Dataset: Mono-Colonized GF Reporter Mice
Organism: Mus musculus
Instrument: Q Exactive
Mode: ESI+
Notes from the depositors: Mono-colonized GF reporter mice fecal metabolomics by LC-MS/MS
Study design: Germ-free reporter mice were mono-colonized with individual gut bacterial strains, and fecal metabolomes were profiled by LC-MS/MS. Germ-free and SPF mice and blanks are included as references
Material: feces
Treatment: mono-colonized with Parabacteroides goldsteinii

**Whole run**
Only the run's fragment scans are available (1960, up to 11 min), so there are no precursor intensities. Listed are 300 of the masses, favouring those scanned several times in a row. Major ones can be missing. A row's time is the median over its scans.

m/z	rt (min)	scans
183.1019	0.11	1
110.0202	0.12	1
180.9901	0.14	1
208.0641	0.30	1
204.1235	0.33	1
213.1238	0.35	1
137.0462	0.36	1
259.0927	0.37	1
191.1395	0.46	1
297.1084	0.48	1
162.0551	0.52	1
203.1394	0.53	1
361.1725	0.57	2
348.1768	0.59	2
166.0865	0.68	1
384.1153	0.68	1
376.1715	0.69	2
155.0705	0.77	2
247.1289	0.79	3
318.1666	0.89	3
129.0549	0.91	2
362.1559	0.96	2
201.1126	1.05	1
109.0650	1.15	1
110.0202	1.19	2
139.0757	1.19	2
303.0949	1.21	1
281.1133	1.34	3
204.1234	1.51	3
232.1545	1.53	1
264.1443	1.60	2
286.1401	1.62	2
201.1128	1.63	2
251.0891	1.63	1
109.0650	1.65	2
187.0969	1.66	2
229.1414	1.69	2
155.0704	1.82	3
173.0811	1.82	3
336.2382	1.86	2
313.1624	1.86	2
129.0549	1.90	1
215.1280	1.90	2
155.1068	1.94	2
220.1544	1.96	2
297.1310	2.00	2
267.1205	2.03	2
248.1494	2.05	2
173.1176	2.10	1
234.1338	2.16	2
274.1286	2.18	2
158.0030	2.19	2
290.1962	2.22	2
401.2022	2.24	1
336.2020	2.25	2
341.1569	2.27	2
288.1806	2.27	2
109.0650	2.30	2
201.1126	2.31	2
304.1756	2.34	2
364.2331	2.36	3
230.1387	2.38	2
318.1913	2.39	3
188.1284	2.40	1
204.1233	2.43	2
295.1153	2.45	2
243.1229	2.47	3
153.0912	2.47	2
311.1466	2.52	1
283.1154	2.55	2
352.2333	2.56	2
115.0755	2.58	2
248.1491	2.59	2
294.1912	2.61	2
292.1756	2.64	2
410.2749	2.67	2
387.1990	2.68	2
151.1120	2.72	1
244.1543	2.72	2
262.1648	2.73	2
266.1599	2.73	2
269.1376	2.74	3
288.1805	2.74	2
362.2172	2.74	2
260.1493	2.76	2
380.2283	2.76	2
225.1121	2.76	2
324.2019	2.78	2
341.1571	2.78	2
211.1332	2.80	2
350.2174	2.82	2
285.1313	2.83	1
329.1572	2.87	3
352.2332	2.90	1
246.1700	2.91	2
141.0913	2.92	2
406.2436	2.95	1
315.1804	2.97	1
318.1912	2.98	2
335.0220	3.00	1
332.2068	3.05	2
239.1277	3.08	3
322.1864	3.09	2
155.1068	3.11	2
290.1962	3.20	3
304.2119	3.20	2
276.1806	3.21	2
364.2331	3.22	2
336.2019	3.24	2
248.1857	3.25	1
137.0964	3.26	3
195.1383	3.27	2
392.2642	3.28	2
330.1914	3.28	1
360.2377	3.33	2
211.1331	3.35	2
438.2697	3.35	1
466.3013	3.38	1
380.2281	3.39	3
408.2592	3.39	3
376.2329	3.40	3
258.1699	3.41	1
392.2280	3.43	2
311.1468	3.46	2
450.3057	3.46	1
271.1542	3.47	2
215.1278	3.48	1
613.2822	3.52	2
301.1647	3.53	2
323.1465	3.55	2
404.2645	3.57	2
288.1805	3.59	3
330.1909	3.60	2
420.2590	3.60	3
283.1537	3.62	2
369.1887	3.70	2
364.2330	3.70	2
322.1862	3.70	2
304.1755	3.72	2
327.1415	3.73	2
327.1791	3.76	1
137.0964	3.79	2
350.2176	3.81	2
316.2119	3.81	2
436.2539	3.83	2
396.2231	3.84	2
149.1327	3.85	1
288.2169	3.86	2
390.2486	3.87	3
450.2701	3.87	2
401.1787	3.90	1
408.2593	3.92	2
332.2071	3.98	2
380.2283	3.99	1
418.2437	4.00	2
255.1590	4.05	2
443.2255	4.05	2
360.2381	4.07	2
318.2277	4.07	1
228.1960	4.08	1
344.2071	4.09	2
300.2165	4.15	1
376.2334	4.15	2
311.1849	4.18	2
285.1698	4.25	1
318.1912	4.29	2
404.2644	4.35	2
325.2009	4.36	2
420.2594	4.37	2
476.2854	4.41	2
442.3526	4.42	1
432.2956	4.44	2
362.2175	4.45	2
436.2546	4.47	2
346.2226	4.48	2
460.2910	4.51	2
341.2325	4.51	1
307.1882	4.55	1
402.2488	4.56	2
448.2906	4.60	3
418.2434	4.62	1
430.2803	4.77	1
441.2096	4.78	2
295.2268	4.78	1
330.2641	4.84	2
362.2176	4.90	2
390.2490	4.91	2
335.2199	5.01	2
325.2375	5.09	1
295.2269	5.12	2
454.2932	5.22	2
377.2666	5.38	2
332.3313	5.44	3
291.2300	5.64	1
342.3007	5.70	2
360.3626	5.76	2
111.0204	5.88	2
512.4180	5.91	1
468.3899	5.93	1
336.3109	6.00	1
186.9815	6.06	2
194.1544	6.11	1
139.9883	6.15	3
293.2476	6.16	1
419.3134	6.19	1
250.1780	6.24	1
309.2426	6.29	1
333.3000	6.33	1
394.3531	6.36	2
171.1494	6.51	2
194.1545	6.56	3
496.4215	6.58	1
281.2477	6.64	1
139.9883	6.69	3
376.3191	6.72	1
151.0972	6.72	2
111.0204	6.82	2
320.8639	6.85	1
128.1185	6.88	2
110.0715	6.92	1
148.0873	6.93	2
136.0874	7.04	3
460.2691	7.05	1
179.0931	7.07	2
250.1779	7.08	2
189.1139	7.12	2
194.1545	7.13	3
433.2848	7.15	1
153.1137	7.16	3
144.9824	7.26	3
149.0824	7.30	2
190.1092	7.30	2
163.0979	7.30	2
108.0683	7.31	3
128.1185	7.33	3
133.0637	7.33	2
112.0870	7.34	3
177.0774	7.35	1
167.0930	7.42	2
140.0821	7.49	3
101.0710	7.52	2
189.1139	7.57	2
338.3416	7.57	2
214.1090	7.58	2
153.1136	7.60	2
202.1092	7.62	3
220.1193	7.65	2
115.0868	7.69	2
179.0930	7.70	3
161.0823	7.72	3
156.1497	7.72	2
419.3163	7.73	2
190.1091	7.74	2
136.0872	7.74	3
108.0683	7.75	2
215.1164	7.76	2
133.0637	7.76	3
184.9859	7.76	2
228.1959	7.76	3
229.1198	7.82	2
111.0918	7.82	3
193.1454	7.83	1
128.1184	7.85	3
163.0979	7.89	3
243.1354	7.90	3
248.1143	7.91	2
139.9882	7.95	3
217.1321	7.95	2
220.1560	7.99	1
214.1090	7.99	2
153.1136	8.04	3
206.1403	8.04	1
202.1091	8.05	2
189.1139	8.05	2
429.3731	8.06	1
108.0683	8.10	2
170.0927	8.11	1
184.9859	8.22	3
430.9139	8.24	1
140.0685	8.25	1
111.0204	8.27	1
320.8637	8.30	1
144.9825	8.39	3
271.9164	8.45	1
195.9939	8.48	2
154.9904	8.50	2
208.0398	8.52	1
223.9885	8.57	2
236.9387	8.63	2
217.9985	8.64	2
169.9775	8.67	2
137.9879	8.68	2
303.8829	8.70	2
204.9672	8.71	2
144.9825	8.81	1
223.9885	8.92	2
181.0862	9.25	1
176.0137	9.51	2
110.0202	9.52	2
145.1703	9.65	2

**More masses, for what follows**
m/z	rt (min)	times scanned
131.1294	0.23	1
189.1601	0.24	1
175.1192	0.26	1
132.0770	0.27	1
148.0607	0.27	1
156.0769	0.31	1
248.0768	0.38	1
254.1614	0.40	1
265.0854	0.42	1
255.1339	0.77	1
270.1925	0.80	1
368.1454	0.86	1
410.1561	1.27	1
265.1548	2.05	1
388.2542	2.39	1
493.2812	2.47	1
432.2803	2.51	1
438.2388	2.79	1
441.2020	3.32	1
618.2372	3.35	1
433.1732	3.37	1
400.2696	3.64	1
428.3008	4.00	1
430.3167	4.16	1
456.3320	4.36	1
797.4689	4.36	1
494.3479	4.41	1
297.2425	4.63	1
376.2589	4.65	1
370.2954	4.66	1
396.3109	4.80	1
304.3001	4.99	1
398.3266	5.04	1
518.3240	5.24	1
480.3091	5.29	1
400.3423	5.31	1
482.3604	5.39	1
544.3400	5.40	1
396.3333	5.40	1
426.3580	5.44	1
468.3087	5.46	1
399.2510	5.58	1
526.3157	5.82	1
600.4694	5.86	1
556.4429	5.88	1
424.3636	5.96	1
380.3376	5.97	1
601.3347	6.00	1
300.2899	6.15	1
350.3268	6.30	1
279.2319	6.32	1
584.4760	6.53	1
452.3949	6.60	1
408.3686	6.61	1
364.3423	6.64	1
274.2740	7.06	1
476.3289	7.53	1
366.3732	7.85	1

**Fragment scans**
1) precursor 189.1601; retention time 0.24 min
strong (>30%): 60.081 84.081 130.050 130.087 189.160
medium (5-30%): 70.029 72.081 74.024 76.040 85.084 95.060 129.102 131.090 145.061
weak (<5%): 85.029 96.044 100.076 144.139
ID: C9H20N2O2, [M+H]+: Nepsilon,nepsilon,nepsilon-trimethyllysine or an isomer (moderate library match). C[N+](C)(C)CCCCC(N)C(=O)[O-].
Peak formulas, by exact mass: 60.081 C3H10N+; 84.081 C5H10N+; 130.087 C6H12NO2+; 144.139 C8H18NO+; 189.160 precursor

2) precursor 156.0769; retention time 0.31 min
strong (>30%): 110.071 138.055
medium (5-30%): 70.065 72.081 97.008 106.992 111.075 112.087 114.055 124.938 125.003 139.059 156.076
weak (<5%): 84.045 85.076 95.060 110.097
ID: [M+H]+ of C6H9N3O2; best candidate, uncertain: histidine, NC(Cc1c[nH]cn1)C(=O)O.

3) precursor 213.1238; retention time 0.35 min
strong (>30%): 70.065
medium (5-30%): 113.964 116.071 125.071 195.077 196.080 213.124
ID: [M+H]+ of C10H16N2O3; probably Pro-Pro, O=C(O)C1CCCN1C(=O)C1CCCN1 or a near isomer. Estimated probability 0.71. Class: Carboxylic acids and derivatives.
Peak formulas, by exact mass: 70.065 C4H8N+; 116.071 C5H10NO2+; 125.071 C6H9N2O+; 213.124 precursor

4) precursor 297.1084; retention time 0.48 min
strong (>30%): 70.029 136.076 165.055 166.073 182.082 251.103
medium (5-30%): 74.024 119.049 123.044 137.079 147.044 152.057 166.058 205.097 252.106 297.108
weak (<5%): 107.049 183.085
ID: [M+H]+ of C13H16N2O6; best candidate, uncertain: NC(CC(=O)NC(Cc1ccc(O)cc1)C(=O)O)C(=O)O. Estimated probability 0.62.
Peak formulas, by exact mass: 70.029 C3H4NO+; 74.024 C2H4NO2+; 107.049 C7H7O+; 119.049 C8H7O+; 123.044 C7H7O2+; 136.076 C8H10NO+; 147.044 C9H7O2+; 165.055 C9H9O3+; 182.082 C9H12NO3+; 205.097 C11H13N2O2+; 251.103 C12H15N2O4+; 297.108 precursor
Possible structures for C13H16N2O6 [M+H]+ (probability): NC(CC(=O)NC(Cc1ccc(O)cc1)C(=O)O)C(=O)O 0.62; Aspartyltyrosine, NC(CC(=O)O)C(=O)NC(Cc1ccc(O)cc1)C(=O)O 0.09; not listed 0.29

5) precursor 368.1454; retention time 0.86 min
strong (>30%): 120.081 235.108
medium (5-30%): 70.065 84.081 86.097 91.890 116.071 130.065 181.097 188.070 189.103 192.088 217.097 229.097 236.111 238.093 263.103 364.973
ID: [M+H]+ of C16H21N3O7; a weak lead is Asp-Phe-Ser, NC(CC(=O)O)C(=O)NC(Cc1ccccc1)C(=O)NC(CO)C(=O)O or something close to it. Estimated probability 0.52.
Peak formulas, by exact mass: 70.065 C4H8N+; 84.081 C5H10N+; 86.097 C5H12N+; 116.071 C5H10NO2+; 120.081 C8H10N+; 130.065 C9H8N+; 181.097 C9H13N2O2+; 188.070 C11H10NO2+; 189.103 C11H13N2O+; 217.097 C12H13N2O2+; 229.097 C13H13N2O2+; 235.108 C12H15N2O3+; 238.093 C8H16NO7+; 263.103 C13H15N2O4+
Possible structures for C16H21N3O7 [M+H]+ (probability): Asp-Phe-Ser, NC(CC(=O)O)C(=O)NC(Cc1ccccc1)C(=O)NC(CO)C(=O)O 0.43; Phe-Asp-Ser, NC(Cc1ccccc1)C(=O)NC(CC(=O)O)C(=O)NC(CO)C(=O)O 0.05; not listed 0.52

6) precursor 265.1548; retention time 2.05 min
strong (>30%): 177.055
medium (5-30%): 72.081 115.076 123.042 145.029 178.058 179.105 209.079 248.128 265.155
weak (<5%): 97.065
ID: [M+H]+ of C14H20N2O3: Feruloylputrescine, COc1cc(C=CC(=O)NCCCCN)ccc1O. Estimated probability 0.95. Class: Cinnamic acids and derivatives.
Peak formulas, by exact mass: 72.081 C4H10N+; 97.065 C6H9O+; 115.076 C6H11O2+; 145.029 C9H5O2+; 177.055 C10H9O3+ feruloyl acylium; 248.128 C14H18NO3+; 265.155 precursor
Possible structures for C14H20N2O3 [M+H]+ (probability): Feruloylputrescine, COc1cc(C=CC(=O)NCCCCN)ccc1O 0.95; not listed 0.05

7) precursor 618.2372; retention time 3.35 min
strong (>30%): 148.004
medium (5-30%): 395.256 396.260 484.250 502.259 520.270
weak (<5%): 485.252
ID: [M+Na]+ of C26H45NO10S2; a weak lead is 3-Sulfocholyltaurine, CC(CCC(=O)NCCS(=O)(=O)O)C1CCC2C3C(O)CC4CC(OS(=O)(=O)O)CCC4(C)C3CC(O)C12C or something close to it. Estimated probability 0.51. Class: Steroids and steroid derivatives.
Peak formulas, by exact mass: 520.270 C26H43NNaO6S+
Possible structures for C26H45NO10S2 [M+Na]+ (probability): 3-Sulfocholyltaurine, CC(CCC(=O)NCCS(=O)(=O)O)C1CCC2C3C(O)CC4CC(OS(=O)(=O)O)CCC4(C)C3CC(O)C12C 0.14; CC(CCC(=O)NCCS(=O)(=O)O)C1CCC2C3C(OS(=O)(=O)O)CC4CC(O)CCC4(C)C3CC(O)C12C 0.09; CC(CCC(=O)NCCS(=O)(=O)O)C1CCC2C3C(OS(=O)(=O)O)C(O)C4CC(O)CCC4(C)C3CCC12C 0.07; not listed 0.70

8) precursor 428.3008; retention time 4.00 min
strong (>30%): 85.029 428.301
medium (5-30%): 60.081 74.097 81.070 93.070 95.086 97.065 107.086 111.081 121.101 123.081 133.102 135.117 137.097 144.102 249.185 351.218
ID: CAR 16:2;O2, C23H41NO6, [M+H]+; acylcarnitine by its class-specific fragments. Only the carbons, unsaturation and extra oxygens of the chain are known.
Peak formulas, by exact mass: 60.081 C3H10N+; 74.097 C4H12N+; 81.070 C6H9+; 85.029 C4H5O2+; 93.070 C7H9+; 95.086 C7H11+; 97.065 C6H9O+; 107.086 C8H11+; 111.081 C7H11O+; 133.102 C10H13+; 135.117 C10H15+; 137.097 C9H13O+; 144.102 C7H14NO2+; 249.185 C16H25O2+; 351.218 C20H31O5+; 428.301 precursor

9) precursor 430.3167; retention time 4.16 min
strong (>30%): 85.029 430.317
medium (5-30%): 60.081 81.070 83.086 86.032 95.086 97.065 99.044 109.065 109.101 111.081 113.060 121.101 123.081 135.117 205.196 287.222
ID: acylcarnitine; CAR 16:1;O2; C23H43NO6; [M+H]+. The places of the oxygens and of any double bond are not determined.
Peak formulas, by exact mass: 60.081 C3H10N+; 81.070 C6H9+; 83.086 C6H11+; 85.029 C4H5O2+; 95.086 C7H11+; 97.065 C6H9O+; 99.044 C5H7O2+; 109.065 C7H9O+; 109.101 C8H13+; 111.081 C7H11O+; 113.060 C6H9O2+; 135.117 C10H15+; 205.196 C15H25+; 287.222 C16H31O4+; 430.317 precursor

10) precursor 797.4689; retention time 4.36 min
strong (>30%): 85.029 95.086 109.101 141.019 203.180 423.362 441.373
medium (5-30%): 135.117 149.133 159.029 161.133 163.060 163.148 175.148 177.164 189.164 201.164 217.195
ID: [M+H]+ of C42H68O14; a weak lead is Soyasaponin III, CC1(C)CC(O)C2(C)CCC3(C)C(=CCC4C5(C)CCC(OC6OC(C(=O)O)C(O)C(O)C6OC6OC(CO)C(O)C(O)C6O)C(C)(CO)C5CCC43C)C2C1 or something close to it. Estimated probability 0.52.
Peak formulas, by exact mass: 85.029 C4H5O2+; 95.086 C7H11+; 109.101 C8H13+; 135.117 C10H15+; 141.019 C6H5O4+; 149.133 C11H17+; 159.029 C6H7O5+; 161.133 C12H17+; 163.060 C6H11O5+; 163.148 C12H19+; 175.148 C13H19+; 177.164 C13H21+; 189.164 C14H21+; 201.164 C15H21+; 203.180 C15H23+; 217.195 C16H25+; 423.362 C30H47O+; 441.373 C30H49O2+
Possible structures for C42H68O14 [M+H]+ (probability): Soyasaponin III, CC1(C)CC(O)C2(C)CCC3(C)C(=CCC4C5(C)CCC(OC6OC(C(=O)O)C(O)C(O)C6OC6OC(CO)C(O)C(O)C6O)C(C)(CO)C5CCC43C)C2C1 0.29; not listed 0.71

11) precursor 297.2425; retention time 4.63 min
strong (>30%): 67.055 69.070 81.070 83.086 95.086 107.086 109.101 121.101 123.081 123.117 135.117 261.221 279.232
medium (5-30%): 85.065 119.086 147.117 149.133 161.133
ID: A weak lead: FA 18:1;O2, C18H34O4, [M+H-H2O]+. Estimated probability 0.54.
Peak formulas, by exact mass: 67.055 C5H7+; 69.070 C5H9+; 81.070 C6H9+; 83.086 C6H11+; 85.065 C5H9O+; 95.086 C7H11+; 107.086 C8H11+; 109.101 C8H13+; 119.086 C9H11+; 123.117 C9H15+; 135.117 C10H15+; 147.117 C11H15+; 149.133 C11H17+; 161.133 C12H17+; 261.221 C18H29O+; 279.232 C18H31O2+

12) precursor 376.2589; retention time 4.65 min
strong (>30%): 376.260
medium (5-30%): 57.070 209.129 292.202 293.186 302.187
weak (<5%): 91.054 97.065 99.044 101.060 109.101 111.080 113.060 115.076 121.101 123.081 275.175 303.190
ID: [M+H]+ of C21H33N3O3; best candidate, uncertain: CC(C)(C)C(=O)Nc1cc(NC(=O)C(C)(C)C)cc(NC(=O)C(C)(C)C)c1. Estimated probability 0.57.
Peak formulas, by exact mass: 57.070 C4H9+; 91.054 C7H7+; 97.065 C6H9O+; 99.044 C5H7O2+; 101.060 C5H9O2+; 109.101 C8H13+; 111.080 C7H11O+; 113.060 C6H9O2+; 115.076 C6H11O2+; 209.129 C11H17N2O2+; 275.175 C16H23N2O2+; 292.202 C16H26N3O2+; 293.186 C16H25N2O3+; 302.187 C17H24N3O2+; 376.260 precursor
Possible structures for C21H33N3O3 [M+H]+ (probability): CC(C)(C)C(=O)Nc1cc(NC(=O)C(C)(C)C)cc(NC(=O)C(C)(C)C)c1 0.57; CC(C)(C)C(=O)Nc1cccc(NC(=O)C(C)(C)C)c1NC(=O)C(C)(C)C 0.04; not listed 0.39

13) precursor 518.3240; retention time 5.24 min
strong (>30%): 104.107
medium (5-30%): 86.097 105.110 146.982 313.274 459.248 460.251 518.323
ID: LPC 16:0, C24H50NO7P, [M+Na]+ (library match). The spectrum gives chain length, not branching or attachment site. Belongs to lysophosphatidylcholine.
Peak formulas, by exact mass: 86.097 C5H12N+; 104.107 C5H14NO+; 146.982 C2H5NaO4P+; 313.274 C19H37O3+; 459.248 C21H41NaO7P+; 518.323 precursor

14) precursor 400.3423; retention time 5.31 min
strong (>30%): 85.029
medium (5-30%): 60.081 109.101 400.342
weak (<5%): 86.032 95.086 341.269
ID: acylcarnitine; CAR 16:0; C23H45NO4; [M+H]+.
Peak formulas, by exact mass: 60.081 C3H10N+; 85.029 C4H5O2+; 95.086 C7H11+; 109.101 C8H13+; 341.269 C20H37O4+; 400.342 precursor

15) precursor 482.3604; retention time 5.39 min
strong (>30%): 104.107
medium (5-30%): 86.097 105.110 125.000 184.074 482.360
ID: [M+H]+ of LPC O-16:0, C24H52NO6P; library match, given at the level the spectrum supports. The spectrum gives chain length, not branching or attachment site. Belongs to ether lysophosphatidylcholine.
Peak formulas, by exact mass: 86.097 C5H12N+; 104.107 C5H14NO+; 125.000 C2H6O4P+; 184.074 C5H15NO4P+; 482.360 precursor

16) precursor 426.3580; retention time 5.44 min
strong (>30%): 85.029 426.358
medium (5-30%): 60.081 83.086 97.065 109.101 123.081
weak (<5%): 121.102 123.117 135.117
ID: Lipid: CAR 18:1 (C25H47NO4, [M+H]+).
Peak formulas, by exact mass: 60.081 C3H10N+; 83.086 C6H11+; 85.029 C4H5O2+; 97.065 C6H9O+; 109.101 C8H13+; 123.117 C9H15+; 135.117 C10H15+; 426.358 precursor

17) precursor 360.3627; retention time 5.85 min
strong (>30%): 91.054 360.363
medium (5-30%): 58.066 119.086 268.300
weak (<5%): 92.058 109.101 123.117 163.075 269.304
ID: [M]+ of C25H46N: Cetalkonium, CCCCCCCCCCCCCCCC[N+](C)(C)Cc1ccccc1, or an isomer much like it. Estimated probability 0.93. Class: Benzene and substituted derivatives.
Peak formulas, by exact mass: 58.066 C3H8N+; 91.054 C7H7+; 109.101 C8H13+; 119.086 C9H11+; 123.117 C9H15+; 268.300 C18H38N+; 360.363 precursor

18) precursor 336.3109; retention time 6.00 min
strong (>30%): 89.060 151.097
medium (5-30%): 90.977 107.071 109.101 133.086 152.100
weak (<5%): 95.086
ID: [M+NH4]+ of C18H38O4; a weak lead is Triethylene Glycol Monododecyl Ether, CCCCCCCCCCCCOCCOCCOCCO or something close to it. Estimated probability 0.51. Class: Organooxygen compounds.
Peak formulas, by exact mass: 95.086 C7H11+; 107.071 C4H11O3+; 109.101 C8H13+; 151.097 C6H15O4+

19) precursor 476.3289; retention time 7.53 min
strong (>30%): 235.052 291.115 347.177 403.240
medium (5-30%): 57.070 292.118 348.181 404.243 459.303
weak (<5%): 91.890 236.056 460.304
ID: [M+NH4]+ of C28H43O3P; best candidate, uncertain: bis(2,4-ditert-butylphenyl) hydrogen phosphite, CC(C)(C)c1ccc(OP(O)Oc2ccc(C(C)(C)C)cc2C(C)(C)C)c(C(C)(C)C)c1. Estimated probability 0.59. Class: Benzene and substituted derivatives.
Peak formulas, by exact mass: 57.070 C4H9+; 235.052 C12H12O3P+; 291.115 C16H20O3P+; 347.177 C20H28O3P+; 403.240 C24H36O3P+; 459.303 C28H44O3P+
Possible structures for C28H43O3P [M+NH4]+ (probability): bis(2,4-ditert-butylphenyl) hydrogen phosphite, CC(C)(C)c1ccc(OP(O)Oc2ccc(C(C)(C)C)cc2C(C)(C)C)c(C(C)(C)C)c1 0.59; not listed 0.41

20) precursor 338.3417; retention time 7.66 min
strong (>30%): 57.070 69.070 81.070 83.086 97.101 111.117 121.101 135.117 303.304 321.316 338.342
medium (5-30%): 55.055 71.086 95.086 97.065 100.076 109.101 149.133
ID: FA 22:1 amide, C22H43NO, [M+H]+ (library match). The chain is known only by its carbons and double bonds. (fatty acid amide).
Peak formulas, by exact mass: 55.055 C4H7+; 57.070 C4H9+; 69.070 C5H9+; 71.086 C5H11+; 81.070 C6H9+; 83.086 C6H11+; 95.086 C7H11+; 97.065 C6H9O+; 97.101 C7H13+; 100.076 C5H10NO+; 109.101 C8H13+; 111.117 C8H15+; 135.117 C10H15+; 149.133 C11H17+; 303.304 C22H39+; 321.316 C22H41O+; 338.342 precursor

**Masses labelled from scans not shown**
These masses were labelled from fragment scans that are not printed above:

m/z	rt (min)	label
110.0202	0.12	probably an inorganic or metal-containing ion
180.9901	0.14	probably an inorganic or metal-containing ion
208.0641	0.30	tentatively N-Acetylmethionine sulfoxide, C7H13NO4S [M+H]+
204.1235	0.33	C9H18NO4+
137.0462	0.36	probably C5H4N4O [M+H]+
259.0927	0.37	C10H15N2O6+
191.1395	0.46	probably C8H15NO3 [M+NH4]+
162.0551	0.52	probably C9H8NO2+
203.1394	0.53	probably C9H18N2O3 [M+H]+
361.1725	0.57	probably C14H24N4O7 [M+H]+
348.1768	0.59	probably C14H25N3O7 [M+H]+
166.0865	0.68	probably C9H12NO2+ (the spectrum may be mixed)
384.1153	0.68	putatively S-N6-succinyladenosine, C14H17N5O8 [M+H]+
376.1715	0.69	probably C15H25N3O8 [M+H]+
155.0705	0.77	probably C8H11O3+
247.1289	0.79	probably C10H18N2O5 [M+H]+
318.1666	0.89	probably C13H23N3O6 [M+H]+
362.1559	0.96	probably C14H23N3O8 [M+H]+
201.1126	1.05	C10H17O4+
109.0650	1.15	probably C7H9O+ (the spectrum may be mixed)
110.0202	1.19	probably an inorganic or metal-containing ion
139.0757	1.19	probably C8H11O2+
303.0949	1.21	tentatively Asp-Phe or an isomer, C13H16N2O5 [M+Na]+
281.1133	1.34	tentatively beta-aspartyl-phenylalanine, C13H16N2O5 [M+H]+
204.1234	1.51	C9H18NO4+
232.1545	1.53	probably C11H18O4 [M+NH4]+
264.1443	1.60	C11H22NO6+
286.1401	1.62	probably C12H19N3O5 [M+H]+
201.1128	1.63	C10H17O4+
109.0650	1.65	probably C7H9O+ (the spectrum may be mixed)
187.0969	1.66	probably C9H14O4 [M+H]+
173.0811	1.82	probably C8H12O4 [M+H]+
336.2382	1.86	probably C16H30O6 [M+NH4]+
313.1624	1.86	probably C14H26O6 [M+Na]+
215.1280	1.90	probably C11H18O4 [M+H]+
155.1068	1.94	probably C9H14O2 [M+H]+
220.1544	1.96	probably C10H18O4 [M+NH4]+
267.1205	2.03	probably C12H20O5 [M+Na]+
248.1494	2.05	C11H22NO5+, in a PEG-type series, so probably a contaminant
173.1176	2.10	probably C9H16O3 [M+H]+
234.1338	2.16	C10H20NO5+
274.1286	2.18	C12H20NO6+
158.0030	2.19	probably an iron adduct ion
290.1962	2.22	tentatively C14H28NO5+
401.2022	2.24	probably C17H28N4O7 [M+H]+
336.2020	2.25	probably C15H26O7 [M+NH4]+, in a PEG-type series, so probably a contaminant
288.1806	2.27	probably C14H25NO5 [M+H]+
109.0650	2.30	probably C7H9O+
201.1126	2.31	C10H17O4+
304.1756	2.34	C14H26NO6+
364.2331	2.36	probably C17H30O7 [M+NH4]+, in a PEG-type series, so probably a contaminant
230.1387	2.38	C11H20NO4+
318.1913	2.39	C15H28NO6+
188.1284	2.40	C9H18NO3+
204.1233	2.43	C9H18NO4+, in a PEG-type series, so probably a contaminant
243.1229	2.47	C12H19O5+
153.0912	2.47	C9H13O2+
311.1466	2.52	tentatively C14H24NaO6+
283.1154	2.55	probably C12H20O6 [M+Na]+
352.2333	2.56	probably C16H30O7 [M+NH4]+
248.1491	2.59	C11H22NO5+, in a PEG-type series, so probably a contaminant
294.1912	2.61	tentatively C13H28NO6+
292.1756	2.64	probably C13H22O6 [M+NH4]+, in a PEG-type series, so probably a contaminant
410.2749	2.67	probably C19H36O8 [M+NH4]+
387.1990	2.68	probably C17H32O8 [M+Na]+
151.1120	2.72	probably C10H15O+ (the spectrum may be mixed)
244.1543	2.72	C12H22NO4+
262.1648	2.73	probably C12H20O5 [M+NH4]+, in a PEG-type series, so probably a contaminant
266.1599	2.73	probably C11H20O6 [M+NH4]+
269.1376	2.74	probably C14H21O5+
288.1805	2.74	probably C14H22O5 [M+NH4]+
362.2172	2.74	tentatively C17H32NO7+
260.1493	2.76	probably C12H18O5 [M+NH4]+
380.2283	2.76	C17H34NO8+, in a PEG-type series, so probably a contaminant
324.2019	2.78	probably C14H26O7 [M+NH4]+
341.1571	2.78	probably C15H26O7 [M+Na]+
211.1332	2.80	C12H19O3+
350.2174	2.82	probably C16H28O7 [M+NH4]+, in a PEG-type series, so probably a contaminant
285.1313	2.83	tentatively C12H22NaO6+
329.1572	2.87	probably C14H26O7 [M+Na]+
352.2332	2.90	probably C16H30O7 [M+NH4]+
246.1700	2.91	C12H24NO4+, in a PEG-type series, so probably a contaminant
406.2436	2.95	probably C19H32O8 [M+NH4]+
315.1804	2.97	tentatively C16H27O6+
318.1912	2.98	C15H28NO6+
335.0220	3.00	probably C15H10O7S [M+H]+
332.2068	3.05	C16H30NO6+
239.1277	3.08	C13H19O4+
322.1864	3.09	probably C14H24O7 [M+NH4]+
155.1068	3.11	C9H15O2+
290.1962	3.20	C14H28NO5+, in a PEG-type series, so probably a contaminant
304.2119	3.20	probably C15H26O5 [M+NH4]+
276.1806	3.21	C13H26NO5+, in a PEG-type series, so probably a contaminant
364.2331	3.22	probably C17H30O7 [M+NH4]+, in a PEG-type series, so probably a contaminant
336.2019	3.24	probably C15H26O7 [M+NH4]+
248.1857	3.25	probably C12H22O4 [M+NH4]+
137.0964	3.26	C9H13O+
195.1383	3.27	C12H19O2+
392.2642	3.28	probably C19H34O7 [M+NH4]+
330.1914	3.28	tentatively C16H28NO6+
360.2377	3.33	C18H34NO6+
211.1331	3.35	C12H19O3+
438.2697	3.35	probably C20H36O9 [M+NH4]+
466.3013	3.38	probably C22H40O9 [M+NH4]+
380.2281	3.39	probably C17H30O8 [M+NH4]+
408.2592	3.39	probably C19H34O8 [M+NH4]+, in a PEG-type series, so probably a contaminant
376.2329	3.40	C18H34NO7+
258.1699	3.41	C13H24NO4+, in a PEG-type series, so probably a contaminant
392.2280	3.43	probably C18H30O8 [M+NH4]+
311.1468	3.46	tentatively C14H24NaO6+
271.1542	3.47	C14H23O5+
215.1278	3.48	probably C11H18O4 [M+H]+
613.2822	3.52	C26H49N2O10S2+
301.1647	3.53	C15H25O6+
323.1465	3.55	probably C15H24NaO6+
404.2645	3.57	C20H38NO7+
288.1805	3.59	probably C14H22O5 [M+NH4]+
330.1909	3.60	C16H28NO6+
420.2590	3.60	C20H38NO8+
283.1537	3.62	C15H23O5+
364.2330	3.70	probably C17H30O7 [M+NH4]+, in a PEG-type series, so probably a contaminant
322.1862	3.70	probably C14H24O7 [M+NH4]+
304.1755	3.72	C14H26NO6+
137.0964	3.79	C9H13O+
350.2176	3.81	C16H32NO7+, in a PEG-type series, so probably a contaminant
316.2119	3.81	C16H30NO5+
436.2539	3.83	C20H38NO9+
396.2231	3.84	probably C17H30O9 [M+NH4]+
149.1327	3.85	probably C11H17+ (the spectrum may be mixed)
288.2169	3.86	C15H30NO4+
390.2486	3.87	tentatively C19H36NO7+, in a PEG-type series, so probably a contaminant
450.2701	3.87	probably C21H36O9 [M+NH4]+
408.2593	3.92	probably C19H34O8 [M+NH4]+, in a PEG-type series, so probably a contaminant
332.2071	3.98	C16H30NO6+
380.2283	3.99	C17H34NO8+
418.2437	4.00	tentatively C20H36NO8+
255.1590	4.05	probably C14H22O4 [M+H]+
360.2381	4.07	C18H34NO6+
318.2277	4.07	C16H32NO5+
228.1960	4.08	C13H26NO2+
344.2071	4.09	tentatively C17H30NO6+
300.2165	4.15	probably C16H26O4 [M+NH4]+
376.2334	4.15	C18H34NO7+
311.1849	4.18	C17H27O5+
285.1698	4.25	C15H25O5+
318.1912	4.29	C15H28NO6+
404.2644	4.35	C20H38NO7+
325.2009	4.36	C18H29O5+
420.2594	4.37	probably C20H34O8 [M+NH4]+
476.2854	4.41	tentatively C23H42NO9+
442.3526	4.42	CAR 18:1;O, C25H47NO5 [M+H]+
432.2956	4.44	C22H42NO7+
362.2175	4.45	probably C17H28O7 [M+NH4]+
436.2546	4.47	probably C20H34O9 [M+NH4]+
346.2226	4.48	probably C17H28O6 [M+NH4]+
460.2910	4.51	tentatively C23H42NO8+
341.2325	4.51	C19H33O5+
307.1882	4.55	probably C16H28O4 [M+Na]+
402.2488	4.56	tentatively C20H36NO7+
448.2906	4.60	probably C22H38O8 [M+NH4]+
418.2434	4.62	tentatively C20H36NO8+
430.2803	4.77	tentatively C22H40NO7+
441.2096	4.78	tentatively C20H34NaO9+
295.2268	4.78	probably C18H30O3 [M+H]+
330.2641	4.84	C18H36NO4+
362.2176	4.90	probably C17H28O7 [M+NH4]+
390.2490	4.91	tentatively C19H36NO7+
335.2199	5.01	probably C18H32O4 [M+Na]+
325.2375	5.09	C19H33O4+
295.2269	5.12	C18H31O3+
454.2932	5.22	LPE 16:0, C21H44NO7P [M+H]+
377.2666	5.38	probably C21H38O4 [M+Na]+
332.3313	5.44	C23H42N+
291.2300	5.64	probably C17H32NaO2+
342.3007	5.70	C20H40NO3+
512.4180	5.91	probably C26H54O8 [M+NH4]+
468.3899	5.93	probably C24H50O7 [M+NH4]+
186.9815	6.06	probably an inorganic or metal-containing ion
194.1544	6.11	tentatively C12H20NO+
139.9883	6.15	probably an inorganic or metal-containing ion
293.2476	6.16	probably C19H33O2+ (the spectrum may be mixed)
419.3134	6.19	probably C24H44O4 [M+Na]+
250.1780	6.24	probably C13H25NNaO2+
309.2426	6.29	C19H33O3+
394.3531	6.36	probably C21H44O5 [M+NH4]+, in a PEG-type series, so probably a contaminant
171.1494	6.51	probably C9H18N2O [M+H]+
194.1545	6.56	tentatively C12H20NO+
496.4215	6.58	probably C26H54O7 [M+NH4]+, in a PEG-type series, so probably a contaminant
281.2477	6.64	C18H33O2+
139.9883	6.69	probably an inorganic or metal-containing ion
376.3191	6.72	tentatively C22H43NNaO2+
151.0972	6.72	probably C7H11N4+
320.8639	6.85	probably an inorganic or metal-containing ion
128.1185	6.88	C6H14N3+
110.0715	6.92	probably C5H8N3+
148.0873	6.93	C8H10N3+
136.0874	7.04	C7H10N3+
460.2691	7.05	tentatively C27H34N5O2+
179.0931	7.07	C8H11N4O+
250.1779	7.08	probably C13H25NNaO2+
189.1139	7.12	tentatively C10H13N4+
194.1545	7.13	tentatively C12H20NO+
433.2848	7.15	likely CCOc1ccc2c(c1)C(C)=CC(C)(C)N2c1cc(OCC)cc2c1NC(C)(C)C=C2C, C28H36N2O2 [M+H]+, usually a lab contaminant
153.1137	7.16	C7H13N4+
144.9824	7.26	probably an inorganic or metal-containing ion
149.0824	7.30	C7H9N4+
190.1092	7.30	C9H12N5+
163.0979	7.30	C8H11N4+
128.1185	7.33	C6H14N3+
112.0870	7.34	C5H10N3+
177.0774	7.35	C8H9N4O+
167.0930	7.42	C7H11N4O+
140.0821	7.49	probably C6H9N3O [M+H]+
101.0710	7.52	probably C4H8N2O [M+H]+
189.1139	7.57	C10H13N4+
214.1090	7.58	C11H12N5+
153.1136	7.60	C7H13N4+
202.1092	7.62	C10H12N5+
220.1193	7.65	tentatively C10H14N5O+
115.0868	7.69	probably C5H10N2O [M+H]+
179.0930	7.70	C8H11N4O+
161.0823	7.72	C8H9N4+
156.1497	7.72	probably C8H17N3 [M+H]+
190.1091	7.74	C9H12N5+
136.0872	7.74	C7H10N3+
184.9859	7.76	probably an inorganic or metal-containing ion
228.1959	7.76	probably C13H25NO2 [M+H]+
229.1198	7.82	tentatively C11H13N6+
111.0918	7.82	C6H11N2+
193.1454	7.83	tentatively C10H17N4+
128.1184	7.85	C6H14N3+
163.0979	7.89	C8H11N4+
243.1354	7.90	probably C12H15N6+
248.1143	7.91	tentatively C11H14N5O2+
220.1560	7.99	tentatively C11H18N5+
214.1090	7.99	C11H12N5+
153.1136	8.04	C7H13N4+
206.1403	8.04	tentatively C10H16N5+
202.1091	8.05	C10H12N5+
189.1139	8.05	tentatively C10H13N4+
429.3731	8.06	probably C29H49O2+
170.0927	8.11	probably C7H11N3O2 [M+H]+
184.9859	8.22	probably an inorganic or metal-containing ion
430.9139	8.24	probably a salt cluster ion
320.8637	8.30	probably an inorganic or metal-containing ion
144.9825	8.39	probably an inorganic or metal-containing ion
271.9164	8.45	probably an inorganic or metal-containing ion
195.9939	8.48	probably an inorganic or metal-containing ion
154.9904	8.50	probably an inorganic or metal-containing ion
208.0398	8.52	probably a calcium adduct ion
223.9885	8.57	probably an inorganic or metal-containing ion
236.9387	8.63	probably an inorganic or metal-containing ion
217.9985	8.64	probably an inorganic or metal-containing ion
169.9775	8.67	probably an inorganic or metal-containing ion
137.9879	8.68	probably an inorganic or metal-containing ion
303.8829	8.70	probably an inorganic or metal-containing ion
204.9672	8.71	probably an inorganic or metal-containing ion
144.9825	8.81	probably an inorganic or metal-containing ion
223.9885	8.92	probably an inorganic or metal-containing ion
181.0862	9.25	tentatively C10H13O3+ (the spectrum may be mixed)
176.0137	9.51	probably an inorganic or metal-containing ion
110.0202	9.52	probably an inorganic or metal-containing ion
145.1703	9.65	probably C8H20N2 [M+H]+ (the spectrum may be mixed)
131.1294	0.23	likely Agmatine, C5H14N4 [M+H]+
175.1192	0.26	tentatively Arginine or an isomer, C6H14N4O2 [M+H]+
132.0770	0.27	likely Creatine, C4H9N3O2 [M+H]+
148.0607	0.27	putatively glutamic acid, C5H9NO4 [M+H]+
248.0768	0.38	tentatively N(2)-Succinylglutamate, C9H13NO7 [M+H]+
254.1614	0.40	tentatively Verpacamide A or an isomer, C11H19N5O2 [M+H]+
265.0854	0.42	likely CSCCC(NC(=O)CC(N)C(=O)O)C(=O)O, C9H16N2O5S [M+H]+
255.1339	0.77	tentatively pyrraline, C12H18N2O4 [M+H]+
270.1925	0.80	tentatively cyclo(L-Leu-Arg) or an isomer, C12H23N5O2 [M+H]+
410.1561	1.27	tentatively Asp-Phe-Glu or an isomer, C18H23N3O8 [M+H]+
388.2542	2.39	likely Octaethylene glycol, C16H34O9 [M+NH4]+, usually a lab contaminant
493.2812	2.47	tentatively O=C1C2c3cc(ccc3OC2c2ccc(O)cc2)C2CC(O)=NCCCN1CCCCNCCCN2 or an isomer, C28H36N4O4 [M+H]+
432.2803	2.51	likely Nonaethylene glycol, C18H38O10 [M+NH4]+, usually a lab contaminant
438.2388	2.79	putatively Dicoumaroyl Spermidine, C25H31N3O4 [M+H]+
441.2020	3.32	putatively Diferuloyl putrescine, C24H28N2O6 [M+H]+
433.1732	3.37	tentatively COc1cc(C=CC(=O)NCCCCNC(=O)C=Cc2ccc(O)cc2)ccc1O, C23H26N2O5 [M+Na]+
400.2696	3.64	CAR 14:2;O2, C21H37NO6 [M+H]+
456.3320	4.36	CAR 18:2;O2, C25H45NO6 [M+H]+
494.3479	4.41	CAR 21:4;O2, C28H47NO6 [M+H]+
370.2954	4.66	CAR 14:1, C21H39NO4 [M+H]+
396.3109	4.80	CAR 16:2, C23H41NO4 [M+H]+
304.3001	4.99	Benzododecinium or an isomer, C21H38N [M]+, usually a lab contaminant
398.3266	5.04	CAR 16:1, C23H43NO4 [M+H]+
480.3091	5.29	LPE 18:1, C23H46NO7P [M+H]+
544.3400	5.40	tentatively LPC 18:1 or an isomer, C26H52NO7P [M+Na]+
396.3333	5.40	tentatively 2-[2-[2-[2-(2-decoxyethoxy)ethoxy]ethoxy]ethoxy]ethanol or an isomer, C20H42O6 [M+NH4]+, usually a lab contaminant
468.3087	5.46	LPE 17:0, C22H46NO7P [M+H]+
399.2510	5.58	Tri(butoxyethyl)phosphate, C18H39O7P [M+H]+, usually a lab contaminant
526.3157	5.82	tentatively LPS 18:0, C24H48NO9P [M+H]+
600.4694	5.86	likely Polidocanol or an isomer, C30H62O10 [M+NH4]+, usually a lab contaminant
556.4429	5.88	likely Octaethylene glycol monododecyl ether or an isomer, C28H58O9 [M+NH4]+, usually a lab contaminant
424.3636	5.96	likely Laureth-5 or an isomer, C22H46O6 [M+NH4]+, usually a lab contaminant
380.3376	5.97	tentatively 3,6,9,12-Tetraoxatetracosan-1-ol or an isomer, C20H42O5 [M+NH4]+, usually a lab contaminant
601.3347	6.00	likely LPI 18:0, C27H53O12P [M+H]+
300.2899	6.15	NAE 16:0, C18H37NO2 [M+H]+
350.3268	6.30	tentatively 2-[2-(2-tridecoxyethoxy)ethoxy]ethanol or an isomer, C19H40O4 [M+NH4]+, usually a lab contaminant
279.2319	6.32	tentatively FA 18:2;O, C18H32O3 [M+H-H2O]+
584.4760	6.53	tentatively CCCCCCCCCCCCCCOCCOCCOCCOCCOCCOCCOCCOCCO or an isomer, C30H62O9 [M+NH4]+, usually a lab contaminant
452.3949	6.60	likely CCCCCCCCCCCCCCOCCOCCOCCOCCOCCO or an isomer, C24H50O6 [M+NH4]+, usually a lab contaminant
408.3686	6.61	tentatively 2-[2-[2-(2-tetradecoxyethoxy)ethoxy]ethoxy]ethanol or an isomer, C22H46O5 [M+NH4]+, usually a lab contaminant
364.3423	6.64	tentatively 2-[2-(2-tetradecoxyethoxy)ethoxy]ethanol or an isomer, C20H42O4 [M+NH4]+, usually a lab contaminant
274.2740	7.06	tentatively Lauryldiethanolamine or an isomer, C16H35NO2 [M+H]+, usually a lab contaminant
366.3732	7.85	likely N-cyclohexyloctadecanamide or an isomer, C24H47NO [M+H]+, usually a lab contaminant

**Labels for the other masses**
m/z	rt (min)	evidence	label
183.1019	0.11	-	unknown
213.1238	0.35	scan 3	likely Pro-Pro or an isomer, C10H16N2O3 [M+H]+
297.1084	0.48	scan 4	tentatively NC(CC(=O)NC(Cc1ccc(O)cc1)C(=O)O)C(=O)O, C13H16N2O6 [M+H]+
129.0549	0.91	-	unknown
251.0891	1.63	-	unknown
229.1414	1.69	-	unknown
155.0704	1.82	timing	probably [M+H-H2O]+ of the molecule that gives 173.0811 (C8H12O4)
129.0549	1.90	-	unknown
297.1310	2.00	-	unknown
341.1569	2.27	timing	probably [M+Na]+ of the molecule that gives 336.2020 (C15H26O7), in a PEG-type series, so probably a contaminant
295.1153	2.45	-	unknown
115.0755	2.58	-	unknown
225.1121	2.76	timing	probably [M+H-H2O]+ of the molecule that gives 260.1493 (C12H18O5)
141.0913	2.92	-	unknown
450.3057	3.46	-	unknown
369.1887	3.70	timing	probably [M+Na]+ of the molecule that gives 364.2330 (C17H30O7), in a PEG-type series, so probably a contaminant
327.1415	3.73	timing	probably [M+Na]+ of the molecule that gives 322.1862 (C14H24O7)
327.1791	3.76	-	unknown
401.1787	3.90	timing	probably [M+Na]+ of the molecule that gives 396.2231 (C17H30O9)
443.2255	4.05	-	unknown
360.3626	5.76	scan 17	Cetalkonium or an isomer, C25H46N [M]+, usually a lab contaminant
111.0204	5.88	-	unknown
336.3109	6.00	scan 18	tentatively Triethylene Glycol Monododecyl Ether or an isomer, C18H38O4 [M+NH4]+, usually a lab contaminant
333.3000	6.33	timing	probably [M+H]+ of the molecule that gives 350.3268 (tentatively 2-[2-(2-tridecoxyethoxy)ethoxy]ethanol or an isomer), usually a lab contaminant
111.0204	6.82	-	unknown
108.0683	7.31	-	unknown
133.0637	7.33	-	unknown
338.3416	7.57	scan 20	putatively FA 22:1 amide, C22H43NO [M+H]+, usually a lab contaminant
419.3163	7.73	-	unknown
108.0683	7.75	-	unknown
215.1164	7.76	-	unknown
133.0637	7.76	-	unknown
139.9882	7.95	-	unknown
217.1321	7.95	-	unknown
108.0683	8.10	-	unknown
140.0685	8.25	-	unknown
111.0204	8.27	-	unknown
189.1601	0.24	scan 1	tentatively Nepsilon,nepsilon,nepsilon-trimethyllysine or an isomer, C9H20N2O2 [M+H]+
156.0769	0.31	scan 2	tentatively histidine, C6H9N3O2 [M+H]+
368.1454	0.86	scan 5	tentatively Asp-Phe-Ser or an isomer, C16H21N3O7 [M+H]+
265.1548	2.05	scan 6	Feruloylputrescine, C14H20N2O3 [M+H]+
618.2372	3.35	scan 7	tentatively 3-Sulfocholyltaurine or an isomer, C26H45NO10S2 [M+Na]+
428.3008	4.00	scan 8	CAR 16:2;O2, C23H41NO6 [M+H]+
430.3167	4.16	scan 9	CAR 16:1;O2, C23H43NO6 [M+H]+
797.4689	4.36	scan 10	tentatively Soyasaponin III or an isomer, C42H68O14 [M+H]+
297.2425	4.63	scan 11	tentatively FA 18:1;O2, C18H34O4 [M+H-H2O]+
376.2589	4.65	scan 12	tentatively CC(C)(C)C(=O)Nc1cc(NC(=O)C(C)(C)C)cc(NC(=O)C(C)(C)C)c1, C21H33N3O3 [M+H]+, usually a lab contaminant
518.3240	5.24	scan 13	putatively LPC 16:0, C24H50NO7P [M+Na]+
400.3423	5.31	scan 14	CAR 16:0, C23H45NO4 [M+H]+
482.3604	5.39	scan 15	putatively LPC O-16:0, C24H52NO6P [M+H]+
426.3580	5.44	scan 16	CAR 18:1, C25H47NO4 [M+H]+
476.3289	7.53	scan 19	tentatively bis(2,4-ditert-butylphenyl) hydrogen phosphite, C28H43O3P [M+NH4]+, usually a lab contaminant

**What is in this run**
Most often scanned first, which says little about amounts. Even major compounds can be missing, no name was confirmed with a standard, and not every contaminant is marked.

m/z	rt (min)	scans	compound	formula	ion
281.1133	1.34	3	tentatively beta-aspartyl-phenylalanine	C13H16N2O5	[M+H]+
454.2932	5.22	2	LPE 16:0	C21H44NO7P	[M+H]+
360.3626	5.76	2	Cetalkonium or an isomer, usually a lab contaminant	C25H46N	[M]+
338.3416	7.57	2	putatively FA 22:1 amide, usually a lab contaminant	C22H43NO	[M+H]+
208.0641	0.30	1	tentatively N-Acetylmethionine sulfoxide	C7H13NO4S	[M+H]+
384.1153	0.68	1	putatively S-N6-succinyladenosine	C14H17N5O8	[M+H]+
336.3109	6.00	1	tentatively Triethylene Glycol Monododecyl Ether or an isomer, usually a lab contaminant	C18H38O4	[M+NH4]+
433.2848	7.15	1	likely CCOc1ccc2c(c1)C(C)=CC(C)(C)N2c1cc(OCC)cc2c1NC(C)(C)C=C2C, usually a lab contaminant	C28H36N2O2	[M+H]+
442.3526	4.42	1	CAR 18:1;O	C25H47NO5	[M+H]+
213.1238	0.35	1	likely Pro-Pro or an isomer	C10H16N2O3	[M+H]+
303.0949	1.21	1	tentatively Asp-Phe or an isomer	C13H16N2O5	[M+Na]+
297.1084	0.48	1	tentatively NC(CC(=O)NC(Cc1ccc(O)cc1)C(=O)O)C(=O)O	C13H16N2O6	[M+H]+
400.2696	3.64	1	CAR 14:2;O2	C21H37NO6	[M+H]+
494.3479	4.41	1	CAR 21:4;O2	C28H47NO6	[M+H]+
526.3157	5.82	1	tentatively LPS 18:0	C24H48NO9P	[M+H]+
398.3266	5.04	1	CAR 16:1	C23H43NO4	[M+H]+
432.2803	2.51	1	likely Nonaethylene glycol, usually a lab contaminant	C18H38O10	[M+NH4]+
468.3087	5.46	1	LPE 17:0	C22H46NO7P	[M+H]+
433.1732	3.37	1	tentatively COc1cc(C=CC(=O)NCCCCNC(=O)C=Cc2ccc(O)cc2)ccc1O	C23H26N2O5	[M+Na]+
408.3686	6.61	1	tentatively 2-[2-[2-(2-tetradecoxyethoxy)ethoxy]ethoxy]ethanol or an isomer, usually a lab contaminant	C22H46O5	[M+NH4]+
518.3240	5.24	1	putatively LPC 16:0	C24H50NO7P	[M+Na]+
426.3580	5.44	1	CAR 18:1	C25H47NO4	[M+H]+
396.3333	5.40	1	tentatively 2-[2-[2-[2-(2-decoxyethoxy)ethoxy]ethoxy]ethoxy]ethanol or an isomer, usually a lab contaminant	C20H42O6	[M+NH4]+
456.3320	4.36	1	CAR 18:2;O2	C25H45NO6	[M+H]+
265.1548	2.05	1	Feruloylputrescine	C14H20N2O3	[M+H]+
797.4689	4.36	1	tentatively Soyasaponin III or an isomer	C42H68O14	[M+H]+
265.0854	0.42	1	likely CSCCC(NC(=O)CC(N)C(=O)O)C(=O)O	C9H16N2O5S	[M+H]+
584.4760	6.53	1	tentatively CCCCCCCCCCCCCCOCCOCCOCCOCCOCCOCCOCCOCCO or an isomer, usually a lab contaminant	C30H62O9	[M+NH4]+
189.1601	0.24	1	tentatively Nepsilon,nepsilon,nepsilon-trimethyllysine or an isomer	C9H20N2O2	[M+H]+
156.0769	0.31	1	tentatively histidine	C6H9N3O2	[M+H]+
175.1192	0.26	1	tentatively Arginine or an isomer	C6H14N4O2	[M+H]+
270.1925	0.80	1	tentatively cyclo(L-Leu-Arg) or an isomer	C12H23N5O2	[M+H]+
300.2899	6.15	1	NAE 16:0	C18H37NO2	[M+H]+
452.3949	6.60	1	likely CCCCCCCCCCCCCCOCCOCCOCCOCCOCCO or an isomer, usually a lab contaminant	C24H50O6	[M+NH4]+
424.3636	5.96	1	likely Laureth-5 or an isomer, usually a lab contaminant	C22H46O6	[M+NH4]+
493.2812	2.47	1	tentatively O=C1C2c3cc(ccc3OC2c2ccc(O)cc2)C2CC(O)=NCCCN1CCCCNCCCN2 or an isomer	C28H36N4O4	[M+H]+
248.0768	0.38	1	tentatively N(2)-Succinylglutamate	C9H13NO7	[M+H]+
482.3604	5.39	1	putatively LPC O-16:0	C24H52NO6P	[M+H]+
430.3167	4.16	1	CAR 16:1;O2	C23H43NO6	[M+H]+
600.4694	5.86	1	likely Polidocanol or an isomer, usually a lab contaminant	C30H62O10	[M+NH4]+
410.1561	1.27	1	tentatively Asp-Phe-Glu or an isomer	C18H23N3O8	[M+H]+
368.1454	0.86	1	tentatively Asp-Phe-Ser or an isomer	C16H21N3O7	[M+H]+
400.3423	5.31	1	CAR 16:0	C23H45NO4	[M+H]+
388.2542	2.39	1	likely Octaethylene glycol, usually a lab contaminant	C16H34O9	[M+NH4]+
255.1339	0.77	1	tentatively pyrraline	C12H18N2O4	[M+H]+
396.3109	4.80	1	CAR 16:2	C23H41NO4	[M+H]+
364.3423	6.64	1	tentatively 2-[2-(2-tetradecoxyethoxy)ethoxy]ethanol or an isomer, usually a lab contaminant	C20H42O4	[M+NH4]+
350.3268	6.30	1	tentatively 2-[2-(2-tridecoxyethoxy)ethoxy]ethanol or an isomer, usually a lab contaminant	C19H40O4	[M+NH4]+
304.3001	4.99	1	Benzododecinium or an isomer, usually a lab contaminant	C21H38N	[M]+
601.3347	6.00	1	likely LPI 18:0	C27H53O12P	[M+H]+
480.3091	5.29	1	LPE 18:1	C23H46NO7P	[M+H]+
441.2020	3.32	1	putatively Diferuloyl putrescine	C24H28N2O6	[M+H]+
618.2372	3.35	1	tentatively 3-Sulfocholyltaurine or an isomer	C26H45NO10S2	[M+Na]+
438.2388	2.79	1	putatively Dicoumaroyl Spermidine	C25H31N3O4	[M+H]+
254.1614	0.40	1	tentatively Verpacamide A or an isomer	C11H19N5O2	[M+H]+
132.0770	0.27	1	likely Creatine	C4H9N3O2	[M+H]+
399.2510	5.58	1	Tri(butoxyethyl)phosphate, usually a lab contaminant	C18H39O7P	[M+H]+
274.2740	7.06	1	tentatively Lauryldiethanolamine or an isomer, usually a lab contaminant	C16H35NO2	[M+H]+
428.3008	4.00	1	CAR 16:2;O2	C23H41NO6	[M+H]+
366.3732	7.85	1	likely N-cyclohexyloctadecanamide or an isomer, usually a lab contaminant	C24H47NO	[M+H]+
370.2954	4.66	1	CAR 14:1	C21H39NO4	[M+H]+
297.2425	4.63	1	tentatively FA 18:1;O2	C18H34O4	[M+H-H2O]+
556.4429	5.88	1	likely Octaethylene glycol monododecyl ether or an isomer, usually a lab contaminant	C28H58O9	[M+NH4]+
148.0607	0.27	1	putatively glutamic acid	C5H9NO4	[M+H]+
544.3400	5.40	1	tentatively LPC 18:1 or an isomer	C26H52NO7P	[M+Na]+
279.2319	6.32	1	tentatively FA 18:2;O	C18H32O3	[M+H-H2O]+
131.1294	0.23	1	likely Agmatine	C5H14N4	[M+H]+
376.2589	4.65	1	tentatively CC(C)(C)C(=O)Nc1cc(NC(=O)C(C)(C)C)cc(NC(=O)C(C)(C)C)c1, usually a lab contaminant	C21H33N3O3	[M+H]+
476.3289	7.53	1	tentatively bis(2,4-ditert-butylphenyl) hydrogen phosphite, usually a lab contaminant	C28H43O3P	[M+NH4]+
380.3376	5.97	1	tentatively 3,6,9,12-Tetraoxatetracosan-1-ol or an isomer, usually a lab contaminant	C20H42O5	[M+NH4]+